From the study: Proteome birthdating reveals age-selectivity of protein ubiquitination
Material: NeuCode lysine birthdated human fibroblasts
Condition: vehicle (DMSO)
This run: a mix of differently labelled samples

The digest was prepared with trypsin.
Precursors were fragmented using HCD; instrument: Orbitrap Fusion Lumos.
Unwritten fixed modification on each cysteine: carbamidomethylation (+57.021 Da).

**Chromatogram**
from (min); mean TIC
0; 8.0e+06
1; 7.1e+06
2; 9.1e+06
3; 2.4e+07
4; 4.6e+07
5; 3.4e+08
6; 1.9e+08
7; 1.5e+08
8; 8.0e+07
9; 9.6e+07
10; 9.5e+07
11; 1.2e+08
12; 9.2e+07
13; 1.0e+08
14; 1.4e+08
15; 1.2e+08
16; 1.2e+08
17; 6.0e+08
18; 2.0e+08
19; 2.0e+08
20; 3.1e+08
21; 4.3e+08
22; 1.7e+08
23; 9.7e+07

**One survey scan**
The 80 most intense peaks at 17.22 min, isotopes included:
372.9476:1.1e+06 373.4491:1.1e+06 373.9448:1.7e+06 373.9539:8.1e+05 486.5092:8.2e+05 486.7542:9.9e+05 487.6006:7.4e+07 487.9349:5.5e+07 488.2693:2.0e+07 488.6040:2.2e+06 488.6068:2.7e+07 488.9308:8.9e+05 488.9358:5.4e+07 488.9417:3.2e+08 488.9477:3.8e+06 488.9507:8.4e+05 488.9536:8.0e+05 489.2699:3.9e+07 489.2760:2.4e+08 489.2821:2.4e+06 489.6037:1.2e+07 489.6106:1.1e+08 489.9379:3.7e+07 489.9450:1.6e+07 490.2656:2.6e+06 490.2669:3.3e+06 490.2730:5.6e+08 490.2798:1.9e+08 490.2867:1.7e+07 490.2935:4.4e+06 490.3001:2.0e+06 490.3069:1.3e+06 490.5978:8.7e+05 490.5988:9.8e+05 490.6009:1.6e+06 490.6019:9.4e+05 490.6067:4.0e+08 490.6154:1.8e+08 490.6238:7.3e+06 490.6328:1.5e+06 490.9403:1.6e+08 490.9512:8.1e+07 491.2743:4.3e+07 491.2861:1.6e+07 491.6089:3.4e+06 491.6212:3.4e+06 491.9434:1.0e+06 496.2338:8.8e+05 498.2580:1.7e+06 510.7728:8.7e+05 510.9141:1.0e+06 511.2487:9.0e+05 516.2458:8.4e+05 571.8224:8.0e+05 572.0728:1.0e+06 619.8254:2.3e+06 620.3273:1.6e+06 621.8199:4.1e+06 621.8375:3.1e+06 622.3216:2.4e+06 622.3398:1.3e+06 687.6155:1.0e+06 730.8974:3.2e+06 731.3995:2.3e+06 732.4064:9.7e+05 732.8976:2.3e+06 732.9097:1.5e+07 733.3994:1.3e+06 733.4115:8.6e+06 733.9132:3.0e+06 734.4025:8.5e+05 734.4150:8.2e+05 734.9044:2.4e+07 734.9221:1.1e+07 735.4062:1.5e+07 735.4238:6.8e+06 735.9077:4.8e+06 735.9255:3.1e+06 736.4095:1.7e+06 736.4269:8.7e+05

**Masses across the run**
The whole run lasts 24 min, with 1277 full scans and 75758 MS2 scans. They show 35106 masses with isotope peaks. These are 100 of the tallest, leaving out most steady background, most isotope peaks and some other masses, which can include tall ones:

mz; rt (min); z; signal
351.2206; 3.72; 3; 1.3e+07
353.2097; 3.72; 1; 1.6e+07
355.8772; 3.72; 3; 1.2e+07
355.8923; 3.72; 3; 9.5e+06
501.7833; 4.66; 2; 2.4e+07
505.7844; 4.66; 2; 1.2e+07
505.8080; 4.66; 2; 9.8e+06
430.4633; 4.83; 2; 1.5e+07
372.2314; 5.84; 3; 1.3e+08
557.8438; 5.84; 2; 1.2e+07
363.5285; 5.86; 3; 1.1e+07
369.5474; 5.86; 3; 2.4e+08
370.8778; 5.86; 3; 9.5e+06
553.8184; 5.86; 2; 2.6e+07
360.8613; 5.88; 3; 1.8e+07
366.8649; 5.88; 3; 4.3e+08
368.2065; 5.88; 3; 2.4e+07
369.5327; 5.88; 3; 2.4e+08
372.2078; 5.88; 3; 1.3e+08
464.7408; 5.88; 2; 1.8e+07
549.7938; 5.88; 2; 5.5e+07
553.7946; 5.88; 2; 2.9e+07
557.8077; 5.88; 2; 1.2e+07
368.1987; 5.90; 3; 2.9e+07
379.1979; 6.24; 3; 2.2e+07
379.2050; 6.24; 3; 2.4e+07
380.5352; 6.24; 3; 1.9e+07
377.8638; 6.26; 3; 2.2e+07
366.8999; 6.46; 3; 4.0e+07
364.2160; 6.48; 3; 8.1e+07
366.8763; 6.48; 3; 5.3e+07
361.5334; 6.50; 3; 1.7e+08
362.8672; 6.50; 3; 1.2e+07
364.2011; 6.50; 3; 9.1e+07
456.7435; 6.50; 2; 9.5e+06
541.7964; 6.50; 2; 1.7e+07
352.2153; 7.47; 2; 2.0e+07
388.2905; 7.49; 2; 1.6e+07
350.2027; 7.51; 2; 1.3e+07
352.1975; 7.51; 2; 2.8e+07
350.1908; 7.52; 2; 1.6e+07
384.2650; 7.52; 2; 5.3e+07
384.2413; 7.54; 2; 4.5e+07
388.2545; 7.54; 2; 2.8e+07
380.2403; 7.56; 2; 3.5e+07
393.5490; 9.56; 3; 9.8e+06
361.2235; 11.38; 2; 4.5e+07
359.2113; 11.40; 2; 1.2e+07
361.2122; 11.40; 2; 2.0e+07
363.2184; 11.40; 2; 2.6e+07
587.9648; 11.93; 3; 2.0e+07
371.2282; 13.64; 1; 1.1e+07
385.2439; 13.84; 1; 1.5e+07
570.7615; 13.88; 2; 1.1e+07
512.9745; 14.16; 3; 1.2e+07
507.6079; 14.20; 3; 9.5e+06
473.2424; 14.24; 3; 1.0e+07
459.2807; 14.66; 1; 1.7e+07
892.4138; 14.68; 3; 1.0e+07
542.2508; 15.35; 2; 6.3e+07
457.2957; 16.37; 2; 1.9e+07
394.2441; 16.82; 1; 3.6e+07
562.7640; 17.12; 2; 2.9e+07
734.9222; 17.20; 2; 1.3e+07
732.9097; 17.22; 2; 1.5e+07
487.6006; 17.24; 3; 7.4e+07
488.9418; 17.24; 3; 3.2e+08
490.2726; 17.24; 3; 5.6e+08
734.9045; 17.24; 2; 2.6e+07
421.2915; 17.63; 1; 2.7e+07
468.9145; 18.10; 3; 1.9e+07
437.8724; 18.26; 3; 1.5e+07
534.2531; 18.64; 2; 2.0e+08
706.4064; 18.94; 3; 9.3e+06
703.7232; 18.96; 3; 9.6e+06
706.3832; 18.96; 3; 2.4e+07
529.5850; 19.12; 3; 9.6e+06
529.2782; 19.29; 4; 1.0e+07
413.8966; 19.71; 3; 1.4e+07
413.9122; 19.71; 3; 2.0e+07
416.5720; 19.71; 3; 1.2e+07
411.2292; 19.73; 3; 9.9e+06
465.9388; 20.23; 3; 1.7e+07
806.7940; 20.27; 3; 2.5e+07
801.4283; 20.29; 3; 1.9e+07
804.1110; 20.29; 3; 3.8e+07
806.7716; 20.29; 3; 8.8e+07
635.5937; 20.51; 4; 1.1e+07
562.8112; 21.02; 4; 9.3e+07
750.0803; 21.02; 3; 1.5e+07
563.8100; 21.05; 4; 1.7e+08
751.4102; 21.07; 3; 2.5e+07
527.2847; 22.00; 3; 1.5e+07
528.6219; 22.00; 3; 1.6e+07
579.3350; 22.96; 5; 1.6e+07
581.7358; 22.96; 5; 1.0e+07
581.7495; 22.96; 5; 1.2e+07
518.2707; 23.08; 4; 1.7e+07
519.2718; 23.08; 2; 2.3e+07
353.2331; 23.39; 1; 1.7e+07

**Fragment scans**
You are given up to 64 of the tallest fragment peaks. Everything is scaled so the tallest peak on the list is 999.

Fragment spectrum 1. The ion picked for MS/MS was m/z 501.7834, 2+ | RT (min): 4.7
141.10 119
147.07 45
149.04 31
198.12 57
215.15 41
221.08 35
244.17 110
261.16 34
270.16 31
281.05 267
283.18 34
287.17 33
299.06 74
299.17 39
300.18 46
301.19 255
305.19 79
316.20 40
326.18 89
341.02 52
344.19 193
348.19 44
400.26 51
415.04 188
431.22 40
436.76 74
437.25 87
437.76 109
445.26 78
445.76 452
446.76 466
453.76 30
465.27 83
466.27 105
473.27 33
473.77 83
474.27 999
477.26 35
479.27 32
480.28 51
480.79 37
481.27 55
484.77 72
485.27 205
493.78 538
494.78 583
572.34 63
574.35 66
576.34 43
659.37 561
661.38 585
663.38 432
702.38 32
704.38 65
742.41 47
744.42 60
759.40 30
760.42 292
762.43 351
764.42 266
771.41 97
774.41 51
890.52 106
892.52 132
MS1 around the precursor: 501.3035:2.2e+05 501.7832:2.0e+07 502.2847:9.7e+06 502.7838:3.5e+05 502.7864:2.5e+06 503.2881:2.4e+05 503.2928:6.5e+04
Fragment assignments:
  244.17 y2
  301.19 y3
  400.26 y4
  572.34 y6
  659.37 y7
  760.42 y8
  344.19 b2
  431.22 b3
  702.38 b6
  759.40 b7
  283.18 y3-H2O
  742.41 y8-H2O
  326.18 b2-H2O
  215.15 a1
  316.20 a2
Peptide call: K(+114.04)TSATVGPK
P(correct): 0.99

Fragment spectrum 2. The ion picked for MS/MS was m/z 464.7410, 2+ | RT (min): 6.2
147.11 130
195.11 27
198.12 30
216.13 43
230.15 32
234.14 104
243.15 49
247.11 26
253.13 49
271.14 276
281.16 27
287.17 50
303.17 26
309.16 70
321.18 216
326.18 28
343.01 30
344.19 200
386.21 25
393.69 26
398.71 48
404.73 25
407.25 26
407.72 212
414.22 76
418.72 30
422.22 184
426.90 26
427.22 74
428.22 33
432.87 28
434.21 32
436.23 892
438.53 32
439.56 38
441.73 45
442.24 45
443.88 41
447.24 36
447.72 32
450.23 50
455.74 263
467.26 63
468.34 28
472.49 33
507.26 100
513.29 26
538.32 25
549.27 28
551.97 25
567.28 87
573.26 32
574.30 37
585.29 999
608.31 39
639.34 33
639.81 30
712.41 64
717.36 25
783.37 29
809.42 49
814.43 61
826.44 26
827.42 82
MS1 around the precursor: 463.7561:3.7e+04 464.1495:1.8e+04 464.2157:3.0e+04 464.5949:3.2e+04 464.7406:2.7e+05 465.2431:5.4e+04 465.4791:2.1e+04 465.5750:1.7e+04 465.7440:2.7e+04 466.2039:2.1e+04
Fragment assignments:
  147.11 y1
  234.14 y2
  321.18 y3
  422.22 y4
  585.29 y5
  827.42 y6
  414.22 y6++
  344.19 b2
  507.26 b3
  608.31 b4
  216.13 y2-H2O
  303.17 y3-H2O
  567.28 y5-H2O
  809.42 y6-H2O
  326.18 b2-H2O
  455.74 parent-H2O++
Peptide call: TK(+114.04)YTSSK
P(correct): 0.99

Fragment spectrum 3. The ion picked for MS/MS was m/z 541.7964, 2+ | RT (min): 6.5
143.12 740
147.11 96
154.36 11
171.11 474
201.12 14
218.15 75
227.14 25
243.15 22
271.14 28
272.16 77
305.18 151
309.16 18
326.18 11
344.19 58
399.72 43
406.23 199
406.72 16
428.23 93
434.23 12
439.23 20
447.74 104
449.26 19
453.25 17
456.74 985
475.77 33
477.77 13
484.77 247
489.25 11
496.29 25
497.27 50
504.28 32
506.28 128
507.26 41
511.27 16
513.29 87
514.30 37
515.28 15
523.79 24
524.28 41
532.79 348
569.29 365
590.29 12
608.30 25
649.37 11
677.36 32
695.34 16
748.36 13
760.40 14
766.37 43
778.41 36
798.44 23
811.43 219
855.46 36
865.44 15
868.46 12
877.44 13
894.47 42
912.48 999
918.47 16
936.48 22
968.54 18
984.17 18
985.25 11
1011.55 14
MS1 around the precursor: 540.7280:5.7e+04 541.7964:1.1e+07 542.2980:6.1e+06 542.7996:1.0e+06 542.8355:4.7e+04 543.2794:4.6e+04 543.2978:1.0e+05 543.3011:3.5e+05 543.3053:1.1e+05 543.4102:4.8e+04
Fragment assignments:
  147.11 y1
  218.15 y2
  305.18 y3
  406.23 y4
  569.29 y5
  811.43 y6
  912.48 y7
  456.74 y7++
  1011.55 y8
  506.28 y8++
  171.11 b2
  272.16 b3
  514.30 b4
  677.36 b5
  778.41 b6
  865.44 b7
  936.48 b8
  201.12 y2-NH3
  894.47 y7-H2O
  447.74 y7-H2O++
  496.29 b4-H2O
  497.27 b4-NH3
  760.40 b6-H2O
  918.47 b8-H2O
  143.12 a2
  649.37 a5
  532.79 parent-H2O++
  326.18 TK(+114.04)-H2O internal
  344.19 TK(+114.04) internal
  489.25 TK(+114.04)Y-H2O internal
  507.26 TK(+114.04)Y internal
  608.30 TK(+114.04)YT internal
Peptide call: AVTK(+114.04)YTSAK
P(correct): 0.99

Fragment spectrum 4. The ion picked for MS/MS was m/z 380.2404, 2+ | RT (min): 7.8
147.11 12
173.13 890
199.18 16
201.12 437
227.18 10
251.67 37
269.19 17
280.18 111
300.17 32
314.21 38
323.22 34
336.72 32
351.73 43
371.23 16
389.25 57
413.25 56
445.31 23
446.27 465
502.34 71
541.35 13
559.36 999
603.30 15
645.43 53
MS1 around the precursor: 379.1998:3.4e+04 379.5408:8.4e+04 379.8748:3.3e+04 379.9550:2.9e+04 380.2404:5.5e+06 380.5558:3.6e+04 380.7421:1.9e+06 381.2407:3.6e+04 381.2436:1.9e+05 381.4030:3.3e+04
Fragment assignments:
  147.11 y1
  389.25 y3
  446.27 y4
  559.36 y5
  280.18 y5++
  336.72 y6++
  201.12 b2
  314.21 b3
  371.23 b4
  173.13 a2
  199.18 IL-CO internal
  227.18 IL internal
  300.17 GNK internal
  413.25 LGNK internal
Peptide call: SILGNKK
P(correct): 0.95

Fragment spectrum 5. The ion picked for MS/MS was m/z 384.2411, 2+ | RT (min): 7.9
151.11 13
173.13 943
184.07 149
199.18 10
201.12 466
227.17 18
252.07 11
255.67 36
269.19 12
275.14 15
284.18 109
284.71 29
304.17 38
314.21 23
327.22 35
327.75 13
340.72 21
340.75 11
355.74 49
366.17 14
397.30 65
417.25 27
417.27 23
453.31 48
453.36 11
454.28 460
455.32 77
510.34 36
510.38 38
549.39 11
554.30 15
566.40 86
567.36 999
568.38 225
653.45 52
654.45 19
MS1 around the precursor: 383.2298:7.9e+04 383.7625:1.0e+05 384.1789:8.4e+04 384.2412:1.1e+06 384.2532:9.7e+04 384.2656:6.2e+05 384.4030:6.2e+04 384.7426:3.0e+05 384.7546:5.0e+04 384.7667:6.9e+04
Fragment assignments:
  454.28 y4
  567.36 y5
  284.18 y5++
  340.72 y6++
  201.12 b2
  314.21 b3
  173.13 a2
  199.18 IL-CO internal
  227.17 IL internal
Peptide call: SILLHGK
P(correct): 0.40

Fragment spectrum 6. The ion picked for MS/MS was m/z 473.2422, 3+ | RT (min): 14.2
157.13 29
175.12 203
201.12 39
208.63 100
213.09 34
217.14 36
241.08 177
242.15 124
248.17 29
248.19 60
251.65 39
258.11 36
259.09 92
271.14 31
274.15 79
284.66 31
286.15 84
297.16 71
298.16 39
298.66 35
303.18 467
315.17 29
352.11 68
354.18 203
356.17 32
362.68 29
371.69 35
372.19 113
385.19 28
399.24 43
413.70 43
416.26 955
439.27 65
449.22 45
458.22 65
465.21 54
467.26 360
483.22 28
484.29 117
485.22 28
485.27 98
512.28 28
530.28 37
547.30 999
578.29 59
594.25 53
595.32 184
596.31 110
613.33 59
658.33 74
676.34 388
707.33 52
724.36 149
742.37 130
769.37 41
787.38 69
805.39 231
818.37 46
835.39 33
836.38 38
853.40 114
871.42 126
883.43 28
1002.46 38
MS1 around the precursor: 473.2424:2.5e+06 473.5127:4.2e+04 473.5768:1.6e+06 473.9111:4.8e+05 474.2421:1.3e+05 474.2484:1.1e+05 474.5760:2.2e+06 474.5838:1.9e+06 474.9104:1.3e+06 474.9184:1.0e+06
Fragment assignments:
  175.12 y1
  303.18 y2
  416.26 y3
  208.63 y3++
  547.30 y4
  274.15 y4++
  676.34 y5
  805.39 y6
  372.19 b2
  485.27 b3
  613.33 b4
  742.37 b5
  371.69 b5++
  871.42 b6
  1002.46 b7
  286.15 y2-NH3
  399.24 y3-NH3
  530.28 y4-NH3
  658.33 y5-H2O
  787.38 y6-H2O
  458.22 y7-H2O++
  354.18 b2-H2O
  467.26 b3-H2O
  595.32 b4-H2O
  596.31 b4-NH3
  298.16 b4-H2O++
  298.66 b4-NH3++
  724.36 b5-H2O
  362.68 b5-H2O++
  853.40 b6-H2O
  241.08 EE-H2O internal
  242.15 LQ internal
  258.11 QE internal
  259.09 EE internal
  484.29 K(+114.04)LQ internal
Peptide call: EK(+114.04)LQEEMLQR
P(correct): 0.99

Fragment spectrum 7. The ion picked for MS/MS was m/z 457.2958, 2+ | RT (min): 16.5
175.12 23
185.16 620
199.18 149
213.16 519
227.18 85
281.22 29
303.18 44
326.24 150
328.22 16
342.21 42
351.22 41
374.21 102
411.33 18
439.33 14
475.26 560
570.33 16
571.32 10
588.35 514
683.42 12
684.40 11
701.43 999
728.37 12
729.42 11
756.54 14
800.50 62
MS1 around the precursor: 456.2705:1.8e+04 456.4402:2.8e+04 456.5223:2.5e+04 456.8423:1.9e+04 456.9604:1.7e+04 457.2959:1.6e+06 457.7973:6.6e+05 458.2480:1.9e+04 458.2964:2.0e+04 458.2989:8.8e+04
Fragment assignments:
  175.12 y1
  303.18 y3
  374.21 y4
  475.26 y5
  588.35 y6
  701.43 y7
  351.22 y7++
  800.50 y8
  213.16 b2
  326.24 b3
  439.33 b4
  570.33 y6-H2O
  571.32 y6-NH3
  683.42 y7-H2O
  684.40 y7-NH3
  342.21 y7-H2O++
  185.16 a2
  411.33 a4
  199.18 II-CO internal
  227.18 II internal
  328.22 IIT internal
Peptide call: LVIITAGAR
P(correct): 0.99

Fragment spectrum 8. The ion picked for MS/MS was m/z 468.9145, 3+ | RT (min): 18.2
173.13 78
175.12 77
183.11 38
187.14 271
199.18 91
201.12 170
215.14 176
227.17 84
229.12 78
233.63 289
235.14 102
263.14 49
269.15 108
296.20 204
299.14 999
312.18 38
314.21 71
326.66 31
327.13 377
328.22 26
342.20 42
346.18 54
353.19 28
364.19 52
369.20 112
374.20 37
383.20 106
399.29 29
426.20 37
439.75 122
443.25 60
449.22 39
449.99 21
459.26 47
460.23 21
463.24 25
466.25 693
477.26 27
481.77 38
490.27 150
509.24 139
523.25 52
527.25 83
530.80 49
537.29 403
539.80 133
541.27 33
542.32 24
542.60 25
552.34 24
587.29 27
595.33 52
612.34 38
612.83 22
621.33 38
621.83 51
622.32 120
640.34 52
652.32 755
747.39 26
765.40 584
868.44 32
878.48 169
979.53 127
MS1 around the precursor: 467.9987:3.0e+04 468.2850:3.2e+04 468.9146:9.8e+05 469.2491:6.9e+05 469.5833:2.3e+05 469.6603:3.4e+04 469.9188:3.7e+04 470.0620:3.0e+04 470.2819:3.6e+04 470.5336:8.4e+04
Fragment assignments:
  175.12 y1
  312.18 y2
  369.20 y3
  466.25 y4
  233.63 y4++
  537.29 y5
  269.15 y5++
  652.32 y6
  326.66 y6++
  765.40 y7
  383.20 y7++
  878.48 y8
  439.75 y8++
  979.53 y9
  490.27 y9++
  539.80 y10++
  621.33 y11++
  327.13 b2
  426.20 b3
  527.25 b4
  640.34 b5
  868.44 b7
  449.22 y4-NH3
  747.39 y7-H2O
  374.20 y7-H2O++
  530.80 y10-H2O++
  509.24 b4-H2O
  622.32 b5-H2O
  299.14 a2
  612.34 a5
  463.24 parent-NH3+++
  173.13 VT-CO internal
  183.11 VT-H2O internal
  187.14 TI-CO internal
  199.18 II-CO internal
  201.12 VT internal
  215.14 TI internal
  227.17 II internal
  229.12 ID internal
  235.14 YV-CO internal
  263.14 YV internal
  296.20 VTI-H2O internal
  314.21 VTI internal
  328.22 TII internal
  342.20 IID internal
  346.18 YVT-H2O internal
  364.19 YVT internal
  443.25 TIID internal
  621.83 y11++ M+1
Peptide call: YYVTIIDAPGHR
P(correct): 0.99

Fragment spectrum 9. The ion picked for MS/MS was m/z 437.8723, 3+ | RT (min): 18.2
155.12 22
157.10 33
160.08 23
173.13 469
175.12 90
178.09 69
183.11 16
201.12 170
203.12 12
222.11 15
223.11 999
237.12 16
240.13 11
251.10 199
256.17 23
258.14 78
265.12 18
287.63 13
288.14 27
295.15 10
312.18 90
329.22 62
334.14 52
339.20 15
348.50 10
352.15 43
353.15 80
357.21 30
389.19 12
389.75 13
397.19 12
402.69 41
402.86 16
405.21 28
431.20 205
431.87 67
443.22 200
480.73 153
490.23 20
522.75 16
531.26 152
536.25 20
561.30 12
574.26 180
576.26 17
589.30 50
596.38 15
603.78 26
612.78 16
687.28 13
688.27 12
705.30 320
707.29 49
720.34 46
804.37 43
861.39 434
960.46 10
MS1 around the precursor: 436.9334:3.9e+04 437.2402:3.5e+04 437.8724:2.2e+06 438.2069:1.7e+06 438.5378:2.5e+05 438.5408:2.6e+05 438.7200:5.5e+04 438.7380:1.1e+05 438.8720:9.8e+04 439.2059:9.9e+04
Fragment assignments:
  175.12 y1
  312.18 y2
  443.22 y3
  222.11 y3++
  574.26 y4
  287.63 y4++
  705.30 y5
  353.15 y5++
  804.37 y6
  402.69 y6++
  861.39 y7
  431.20 y7++
  960.46 y8
  480.73 y8++
  531.26 y9++
  612.78 y10++
  251.10 b2
  352.15 b3
  295.15 y2-NH3
  688.27 y5-NH3
  603.78 y10-H2O++
  334.14 b3-H2O
  490.23 b5-H2O
  589.30 b6-H2O
  720.34 b7-H2O
  223.11 a2
  431.87 parent-H2O+++
  157.10 VG internal
  173.13 TV-CO internal
  183.11 TV-H2O internal
  201.12 TV internal
  237.12 YT-CO internal
  240.13 TVG-H2O internal
  256.17 VGV internal
  258.14 TVG internal
  265.12 YT internal
  288.14 GVM internal
  357.21 TVGV internal
Peptide call: SYTVGVMMMHR
P(correct): 0.99

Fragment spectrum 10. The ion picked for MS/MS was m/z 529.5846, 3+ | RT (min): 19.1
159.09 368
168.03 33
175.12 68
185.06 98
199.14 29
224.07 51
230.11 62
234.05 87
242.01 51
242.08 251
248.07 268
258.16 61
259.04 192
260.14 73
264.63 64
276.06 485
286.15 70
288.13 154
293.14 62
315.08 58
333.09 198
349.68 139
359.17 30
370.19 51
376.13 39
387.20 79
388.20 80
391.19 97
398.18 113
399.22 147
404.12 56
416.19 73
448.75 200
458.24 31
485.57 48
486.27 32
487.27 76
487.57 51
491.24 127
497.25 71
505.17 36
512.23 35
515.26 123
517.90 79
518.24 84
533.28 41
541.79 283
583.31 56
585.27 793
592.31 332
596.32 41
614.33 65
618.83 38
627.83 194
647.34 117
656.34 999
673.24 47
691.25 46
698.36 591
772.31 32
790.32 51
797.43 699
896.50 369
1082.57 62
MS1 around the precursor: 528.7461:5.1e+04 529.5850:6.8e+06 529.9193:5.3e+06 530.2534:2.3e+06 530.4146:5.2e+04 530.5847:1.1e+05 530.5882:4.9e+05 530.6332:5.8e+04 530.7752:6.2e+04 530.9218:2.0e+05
Fragment assignments:
  175.12 y1
  391.19 y3
  264.63 y4++
  585.27 y5
  293.14 y5++
  698.36 y6
  349.68 y6++
  797.43 y7
  399.22 y7++
  896.50 y8
  448.75 y8++
  1082.57 y9
  541.79 y9++
  592.31 y10++
  627.83 y11++
  656.34 y12++
  491.24 y13+++
  276.06 b2
  333.09 b3
  404.12 b4
  505.17 b5
  691.25 b6
  790.32 b7
  533.28 y9-NH3++
  583.31 y10-H2O++
  618.83 y11-H2O++
  647.34 y12-H2O++
  315.08 b3-H2O
  673.24 b6-H2O
  772.31 b7-H2O
  248.07 a2
  376.13 a4
  199.14 VV internal
  230.11 GAT internal
  258.16 WV-CO internal
  260.14 TW-CO internal
  286.15 WV internal
  288.13 TW internal
  359.17 ATW internal
  387.20 TWV internal
  416.19 GATW internal
  458.24 ATWV internal
  486.27 TWVV internal
  159.09 imm. W
Peptide call: DCGATWVVLGHSER
P(correct): 0.99

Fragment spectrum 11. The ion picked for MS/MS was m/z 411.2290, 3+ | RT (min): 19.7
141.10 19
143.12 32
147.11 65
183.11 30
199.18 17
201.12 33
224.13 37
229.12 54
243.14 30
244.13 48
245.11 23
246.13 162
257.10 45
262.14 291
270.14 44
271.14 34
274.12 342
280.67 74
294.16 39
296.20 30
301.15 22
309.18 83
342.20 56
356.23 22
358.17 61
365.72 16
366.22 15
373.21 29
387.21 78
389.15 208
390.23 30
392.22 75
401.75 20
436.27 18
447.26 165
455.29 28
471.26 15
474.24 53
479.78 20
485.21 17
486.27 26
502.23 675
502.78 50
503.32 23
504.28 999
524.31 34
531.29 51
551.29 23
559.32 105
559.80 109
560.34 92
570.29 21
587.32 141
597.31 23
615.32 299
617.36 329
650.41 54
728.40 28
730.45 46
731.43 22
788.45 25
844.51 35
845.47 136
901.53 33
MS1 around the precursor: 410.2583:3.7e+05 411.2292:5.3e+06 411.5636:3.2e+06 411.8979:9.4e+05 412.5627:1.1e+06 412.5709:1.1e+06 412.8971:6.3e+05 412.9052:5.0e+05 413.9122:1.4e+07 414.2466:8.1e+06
Fragment assignments:
  147.11 y1
  262.14 y2
  504.28 y3
  617.36 y4
  309.18 y4++
  730.45 y5
  365.72 y5++
  845.47 y6
  479.78 y7++
  559.80 y8++
  274.12 b2
  387.21 b3
  502.23 b4
  615.32 b5
  728.40 b6
  244.13 y2-H2O
  245.11 y2-NH3
  486.27 y3-H2O
  551.29 y8-NH3++
  597.31 b5-H2O
  246.13 a2
  474.24 a4
  587.32 a5
  201.12 LD-CO internal
  229.12 LD internal
  342.20 LDI internal
  356.23 LK(+114.04) internal
  358.17 K(+114.04)D internal
  389.15 CLD internal
  455.29 LDIL internal
  471.26 LK(+114.04)D internal
Peptide call: ICLDILK(+114.04)DK
P(correct): 0.99

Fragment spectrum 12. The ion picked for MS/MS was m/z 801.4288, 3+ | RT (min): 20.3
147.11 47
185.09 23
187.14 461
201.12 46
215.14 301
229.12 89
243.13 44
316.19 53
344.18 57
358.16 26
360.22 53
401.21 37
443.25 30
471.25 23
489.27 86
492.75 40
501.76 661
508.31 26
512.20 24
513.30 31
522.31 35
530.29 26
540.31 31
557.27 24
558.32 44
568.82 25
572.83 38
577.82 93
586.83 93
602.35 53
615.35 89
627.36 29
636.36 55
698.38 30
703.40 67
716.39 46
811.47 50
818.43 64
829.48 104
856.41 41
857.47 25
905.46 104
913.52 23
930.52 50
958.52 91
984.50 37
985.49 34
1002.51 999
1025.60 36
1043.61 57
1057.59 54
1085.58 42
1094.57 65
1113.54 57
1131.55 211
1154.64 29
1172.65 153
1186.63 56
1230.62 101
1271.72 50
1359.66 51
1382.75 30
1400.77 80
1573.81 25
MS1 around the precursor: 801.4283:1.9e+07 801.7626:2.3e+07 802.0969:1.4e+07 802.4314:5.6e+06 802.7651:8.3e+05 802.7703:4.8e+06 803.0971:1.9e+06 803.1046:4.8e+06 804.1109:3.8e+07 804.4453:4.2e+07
Fragment assignments:
  147.11 y1
  360.22 y3
  489.27 y4
  602.35 y5
  703.40 y6
  818.43 y7
  905.46 y8
  1002.51 y9
  501.76 y9++
  1131.55 y10
  1230.62 y11
  1359.66 y12
  1094.57 y19++
  215.14 b2
  316.19 b3
  615.35 b5
  716.39 b6
  829.48 b7
  930.52 b8
  1043.61 b9
  522.31 b9++
  1172.65 b10
  586.83 b10++
  1271.72 b11
  636.36 b11++
  1400.77 b12
  984.50 y9-H2O
  985.49 y9-NH3
  492.75 y9-H2O++
  1113.54 y10-H2O
  557.27 y10-H2O++
  698.38 b6-H2O
  811.47 b7-H2O
  1025.60 b9-H2O
  513.30 b9-H2O++
  1154.64 b10-H2O
  577.82 b10-H2O++
  627.36 b11-H2O++
  1382.75 b12-H2O
  187.14 a2
  185.09 PS internal
  201.12 EV-CO internal
  229.12 EV internal
  243.13 LE internal
  344.18 TLE internal
  358.16 EVE internal
  401.21 TGK(+114.04) internal
  443.25 TLEV internal
  471.25 LEVE internal
Peptide call: TLTGK(+114.04)TITLEVEPSDTIENVK
P(correct): 0.99

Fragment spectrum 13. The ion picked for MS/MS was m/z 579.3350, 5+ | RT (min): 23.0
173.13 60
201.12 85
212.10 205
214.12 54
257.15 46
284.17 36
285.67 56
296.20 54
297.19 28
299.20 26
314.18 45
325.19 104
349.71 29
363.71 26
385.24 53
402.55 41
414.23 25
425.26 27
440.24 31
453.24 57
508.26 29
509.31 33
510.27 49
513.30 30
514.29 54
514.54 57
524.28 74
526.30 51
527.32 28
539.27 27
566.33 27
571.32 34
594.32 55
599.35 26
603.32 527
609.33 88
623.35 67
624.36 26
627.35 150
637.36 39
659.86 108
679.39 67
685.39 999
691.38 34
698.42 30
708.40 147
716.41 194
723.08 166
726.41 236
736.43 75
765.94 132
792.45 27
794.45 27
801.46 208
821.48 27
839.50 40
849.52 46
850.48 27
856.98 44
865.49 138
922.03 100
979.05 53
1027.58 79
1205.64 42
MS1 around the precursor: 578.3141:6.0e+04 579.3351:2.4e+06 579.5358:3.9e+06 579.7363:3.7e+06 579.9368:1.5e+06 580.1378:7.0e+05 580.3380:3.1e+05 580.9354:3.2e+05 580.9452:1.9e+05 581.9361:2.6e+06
Fragment assignments:
  284.17 y2
  508.26 y4
  1205.64 y9
  603.32 y9++
  402.55 y9+++
  659.86 y10++
  440.24 y10+++
  716.41 y11++
  765.94 y12++
  801.46 y13++
  865.49 y14++
  922.03 y15++
  979.05 y16++
  1027.58 y17++
  685.39 y17+++
  723.08 y18+++
  201.12 b2
  385.24 b4
  513.30 b5
  627.35 b7
  726.41 b8
  839.50 b9
  594.32 y9-H2O++
  792.45 y13-H2O++
  856.98 y14-NH3++
  296.20 b3-H2O
  609.33 b7-H2O
  708.40 b8-H2O
  821.48 b9-H2O
  173.13 a2
  599.35 a7
  698.42 a8
  212.10 PN internal
  214.12 GGV internal
  325.19 LPN internal
  414.23 TIAQ internal
  453.24 PNIQ internal
  524.28 PNIQA internal
  623.35 PNIQAV internal
Peptide call: VTIAQGGVLPNIQAVLLPK(+114.04)KTESHHK
P(correct): 0.55
Alternative assignments: VTIAQGGVLPNIQAVLLPKK(+114.04)TESHHK (prob. 0.45)
Same sequence; the site is what is uncertain.

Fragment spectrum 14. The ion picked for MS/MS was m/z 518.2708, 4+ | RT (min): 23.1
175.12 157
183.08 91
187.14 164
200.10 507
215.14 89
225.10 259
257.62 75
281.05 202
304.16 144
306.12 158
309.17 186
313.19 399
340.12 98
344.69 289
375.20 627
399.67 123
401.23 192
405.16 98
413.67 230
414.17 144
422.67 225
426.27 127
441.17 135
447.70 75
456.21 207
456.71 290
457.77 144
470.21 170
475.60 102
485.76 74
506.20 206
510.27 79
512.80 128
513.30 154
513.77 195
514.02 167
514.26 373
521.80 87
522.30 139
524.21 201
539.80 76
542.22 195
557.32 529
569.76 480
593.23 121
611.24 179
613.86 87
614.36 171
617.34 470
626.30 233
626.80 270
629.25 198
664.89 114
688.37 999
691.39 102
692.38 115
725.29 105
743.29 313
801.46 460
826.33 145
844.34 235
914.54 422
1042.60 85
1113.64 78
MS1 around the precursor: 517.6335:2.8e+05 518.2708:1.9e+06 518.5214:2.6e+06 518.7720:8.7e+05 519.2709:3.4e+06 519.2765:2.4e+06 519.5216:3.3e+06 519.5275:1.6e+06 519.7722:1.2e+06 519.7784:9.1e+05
Fragment assignments:
  175.12 y1
  304.16 y2
  375.20 y3
  617.34 y4
  309.17 y4++
  688.37 y5
  344.69 y5++
  801.46 y6
  401.23 y6++
  914.54 y7
  457.77 y7++
  1042.60 y8
  521.80 y8++
  1113.64 y9
  557.32 y9++
  613.86 y10++
  225.10 b2
  340.12 b3
  441.17 b4
  542.22 b5
  629.25 b6
  743.29 b7
  844.34 b8
  422.67 b8++
  512.80 y8-H2O++
  524.21 b5-H2O
  611.24 b6-H2O
  306.12 b6-H2O++
  725.29 b7-H2O
  826.33 b8-H2O
  413.67 b8-H2O++
  414.17 b8-NH3++
  470.21 b9-H2O++
  569.76 b11-H2O++
  626.30 b12-H2O++
  513.77 parent-H2O++++
  514.02 parent-NH3++++
  187.14 TL-CO internal
  200.10 AQ internal
  215.14 TL internal
  313.19 LAQ internal
  426.27 LAQL internal
  514.26 AK(+114.04)AE internal
  513.30 y8-H2O++ M+1
  626.80 b12-H2O++ M+1
Peptide call: SHDTTSNTLAQLLAK(+114.04)AER
P(correct): 0.99

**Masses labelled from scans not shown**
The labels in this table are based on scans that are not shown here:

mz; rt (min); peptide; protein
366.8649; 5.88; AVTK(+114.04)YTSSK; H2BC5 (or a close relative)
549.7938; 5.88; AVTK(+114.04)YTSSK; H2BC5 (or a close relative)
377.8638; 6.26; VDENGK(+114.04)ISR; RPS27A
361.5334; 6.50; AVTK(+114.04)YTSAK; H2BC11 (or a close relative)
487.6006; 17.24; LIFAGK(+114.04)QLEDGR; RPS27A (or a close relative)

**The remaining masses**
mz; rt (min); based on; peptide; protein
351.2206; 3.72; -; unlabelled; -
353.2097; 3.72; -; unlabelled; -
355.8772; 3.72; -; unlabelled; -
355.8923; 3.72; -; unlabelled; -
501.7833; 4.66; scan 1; K(+114.04)TSATVGPK; H2AX
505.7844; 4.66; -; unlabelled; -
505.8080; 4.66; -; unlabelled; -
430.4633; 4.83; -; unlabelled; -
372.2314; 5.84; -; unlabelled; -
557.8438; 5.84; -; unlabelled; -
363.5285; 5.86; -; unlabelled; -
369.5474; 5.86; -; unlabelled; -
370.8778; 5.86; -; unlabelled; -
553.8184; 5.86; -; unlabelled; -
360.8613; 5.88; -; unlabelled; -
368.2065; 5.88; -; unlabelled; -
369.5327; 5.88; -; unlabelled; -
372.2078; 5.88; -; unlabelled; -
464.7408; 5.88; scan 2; TK(+114.04)YTSSK; H2BC5 (or a close relative)
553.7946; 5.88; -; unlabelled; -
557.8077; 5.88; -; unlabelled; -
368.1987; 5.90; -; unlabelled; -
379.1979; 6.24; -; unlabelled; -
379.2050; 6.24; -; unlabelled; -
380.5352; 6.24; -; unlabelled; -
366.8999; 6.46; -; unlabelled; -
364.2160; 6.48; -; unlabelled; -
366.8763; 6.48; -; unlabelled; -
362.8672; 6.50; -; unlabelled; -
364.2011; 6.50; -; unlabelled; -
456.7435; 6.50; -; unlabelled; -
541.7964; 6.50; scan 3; AVTK(+114.04)YTSAK; H2BC11 (or a close relative)
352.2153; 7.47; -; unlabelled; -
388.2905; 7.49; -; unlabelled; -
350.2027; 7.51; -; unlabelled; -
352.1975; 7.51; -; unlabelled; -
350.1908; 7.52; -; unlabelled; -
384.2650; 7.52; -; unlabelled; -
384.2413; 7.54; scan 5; SILLHGK (only a guess); ATP1A1, if the peptide is right
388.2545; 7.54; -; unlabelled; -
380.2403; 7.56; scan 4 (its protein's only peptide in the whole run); SILGNKK; ZNF132 (rests on one peptide)
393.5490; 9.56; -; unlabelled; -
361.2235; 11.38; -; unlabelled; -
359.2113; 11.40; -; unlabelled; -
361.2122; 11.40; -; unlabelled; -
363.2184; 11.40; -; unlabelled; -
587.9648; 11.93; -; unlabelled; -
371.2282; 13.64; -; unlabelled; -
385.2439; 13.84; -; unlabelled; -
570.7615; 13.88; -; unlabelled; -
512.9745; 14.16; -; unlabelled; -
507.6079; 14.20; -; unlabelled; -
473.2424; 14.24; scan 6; EK(+114.04)LQEEMLQR; VIM
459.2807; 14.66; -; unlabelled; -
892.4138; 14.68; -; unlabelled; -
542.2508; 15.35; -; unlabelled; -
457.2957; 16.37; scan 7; LVIITAGAR; LDHA (or a close relative)
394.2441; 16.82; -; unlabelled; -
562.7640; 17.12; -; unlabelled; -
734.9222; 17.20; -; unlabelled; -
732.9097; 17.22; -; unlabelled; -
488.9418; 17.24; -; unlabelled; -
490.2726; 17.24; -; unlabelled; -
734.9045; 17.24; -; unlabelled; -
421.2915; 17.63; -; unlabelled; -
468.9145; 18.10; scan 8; YYVTIIDAPGHR; EEF1A1 (or a close relative)
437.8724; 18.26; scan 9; SYTVGVMMMHR; SERPINH1
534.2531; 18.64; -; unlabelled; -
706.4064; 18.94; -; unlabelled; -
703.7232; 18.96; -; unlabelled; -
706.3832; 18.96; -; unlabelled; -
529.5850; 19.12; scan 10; DCGATWVVLGHSER; TPI1
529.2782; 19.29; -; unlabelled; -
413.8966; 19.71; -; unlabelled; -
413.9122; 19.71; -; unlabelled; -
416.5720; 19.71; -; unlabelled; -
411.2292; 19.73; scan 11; ICLDILK(+114.04)DK; UBE2N
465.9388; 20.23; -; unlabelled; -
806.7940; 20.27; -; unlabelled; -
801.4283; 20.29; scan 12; TLTGK(+114.04)TITLEVEPSDTIENVK; RPS27A (or a close relative)
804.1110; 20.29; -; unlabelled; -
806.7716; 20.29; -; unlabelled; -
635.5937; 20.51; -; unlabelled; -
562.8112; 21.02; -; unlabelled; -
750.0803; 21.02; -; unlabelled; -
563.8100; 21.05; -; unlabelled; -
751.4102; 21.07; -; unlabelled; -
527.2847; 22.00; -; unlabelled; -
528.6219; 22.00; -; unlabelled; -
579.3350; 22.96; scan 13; VTIAQGGVLPNIQAVLLPK(+114.04)KTESHHK (site uncertain); H2AC4 (or a close relative)
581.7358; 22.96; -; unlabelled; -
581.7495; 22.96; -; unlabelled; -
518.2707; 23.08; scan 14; SHDTTSNTLAQLLAK(+114.04)AER; CAVIN3
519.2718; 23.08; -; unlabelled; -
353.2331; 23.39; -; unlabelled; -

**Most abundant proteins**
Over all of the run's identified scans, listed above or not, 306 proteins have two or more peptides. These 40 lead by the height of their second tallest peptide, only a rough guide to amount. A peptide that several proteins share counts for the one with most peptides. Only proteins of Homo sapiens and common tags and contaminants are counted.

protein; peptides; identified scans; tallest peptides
Ubiquitin-ribosomal protein eS31 fusion protein (RPS27A, P62979); 22; 81; 7.4e+07 6.2e+07 2.2e+07
Histone H2B type 1-D (H2BC5, P58876); 12; 121; 4.3e+08 1.8e+07 4.6e+06
Vimentin (VIM, P08670); 54; 114; 1.0e+07 8.4e+06 6.4e+06
Histone H2A type 1-B/E (H2AC4, P04908) (or a close relative); 9; 26; 1.6e+07 7.8e+06 6.1e+06
Serpin H1 (SERPINH1, P50454); 6; 26; 1.5e+07 7.4e+06 1.1e+06
Small ribosomal subunit protein uS10 (RPS20, P60866); 6; 12; 5.3e+06 5.0e+06 2.2e+06
Alpha-enolase (ENO1, P06733); 17; 34; 7.7e+06 4.9e+06 4.6e+06
Actin, cytoplasmic 2 (ACTG1, P63261) (or a close relative); 28; 63; 6.5e+06 4.4e+06 3.4e+06
Myosin-9 (MYH9, P35579); 23; 46; 5.2e+06 3.9e+06 1.2e+06
Tubulin alpha-1B chain (TUBA1B, P68363) (or a close relative); 20; 33; 5.4e+06 3.3e+06 8.1e+05
Pyruvate kinase PKM (PKM, P14618); 17; 24; 5.2e+06 2.8e+06 6.6e+05
Glyceraldehyde-3-phosphate dehydrogenase (GAPDH, P04406); 21; 42; 3.4e+06 2.3e+06 1.6e+06
CD44 antigen (CD44, P16070); 3; 5; 4.6e+06 2.3e+06 2.9e+05
Albumin (ALB, P02769, Bos taurus), a common contaminant; 25; 46; 4.2e+06 1.9e+06 8.2e+05
Elongation factor 1-alpha 1 (EEF1A1, P68104) (or a close relative); 10; 38; 1.9e+07 1.9e+06 1.1e+06
Annexin A5 (ANXA5, P08758); 7; 17; 2.5e+06 1.9e+06 1.0e+06
Annexin A2 (ANXA2, P07355); 14; 17; 7.3e+06 1.8e+06 7.6e+05
Protein S100-A4 (S100A4, P26447); 5; 13; 2.7e+06 1.8e+06 2.3e+05
Prelamin-A/C (LMNA, P02545); 29; 37; 2.4e+06 1.7e+06 7.6e+05
Ubiquitin-conjugating enzyme E2 N (UBE2N, P61088); 3; 10; 9.9e+06 1.6e+06 3.8e+05
Galectin-1 (LGALS1, P09382); 5; 6; 3.4e+06 1.5e+06 3.8e+05
14-3-3 protein zeta/delta (YWHAZ, P63104); 5; 10; 2.8e+06 1.4e+06 3.7e+05
Caveolae-associated protein 1 (CAVIN1, Q6NZI2); 12; 18; 1.7e+06 1.3e+06 1.0e+06
Protein S100-A6 (S100A6, P06703); 4; 6; 1.9e+06 1.3e+06 8.5e+05
Annexin A6 (ANXA6, P08133); 11; 17; 2.7e+06 1.2e+06 1.1e+06
Filamin-A (FLNA, P21333); 34; 50; 1.1e+06 1.1e+06 9.2e+05
Caveolin-1 (CAV1, Q03135); 7; 11; 3.7e+06 1.1e+06 1.1e+06
Macrophage migration inhibitory factor (MIF, P14174); 2; 9; 4.2e+06 1.1e+06
Trypsin (P00761, Sus scrofa), a common contaminant; 2; 7; 6.8e+06 1.1e+06
Fascin (FSCN1, Q16658); 4; 9; 1.1e+06 9.9e+05 6.3e+05
Vesicle-associated membrane protein 2 (VAMP2, P63027) (or a close relative); 3; 4; 1.2e+06 9.5e+05 6.1e+04
Fructose-bisphosphate aldolase A (ALDOA, P04075); 16; 25; 1.9e+06 8.5e+05 3.9e+05
Plasma membrane calcium-transporting ATPase 4 (ATP2B4, P23634); 10; 13; 8.6e+05 8.3e+05 3.6e+05
Core histone macro-H2A.1 (MACROH2A1, O75367); 6; 19; 8.8e+06 8.1e+05 2.0e+05
Heat shock cognate 71 kDa protein (HSPA8, P11142); 13; 15; 1.2e+06 8.1e+05 4.7e+05
Histone H2B type 1-J (H2BC11, P06899) (or a close relative); 2; 13; 1.7e+08 7.9e+05
Triosephosphate isomerase (TPI1, P60174); 10; 14; 9.6e+06 7.8e+05 3.4e+05
Alpha-2-HS-glycoprotein (AHSG, P12763, Bos taurus), a common contaminant; 8; 14; 8.0e+05 7.7e+05 3.2e+05
Integrin beta-1 (ITGB1, P05556); 4; 7; 9.7e+05 7.4e+05 5.6e+05
Fibronectin (FN1, P02751); 17; 19; 1.0e+06 7.3e+05 2.4e+05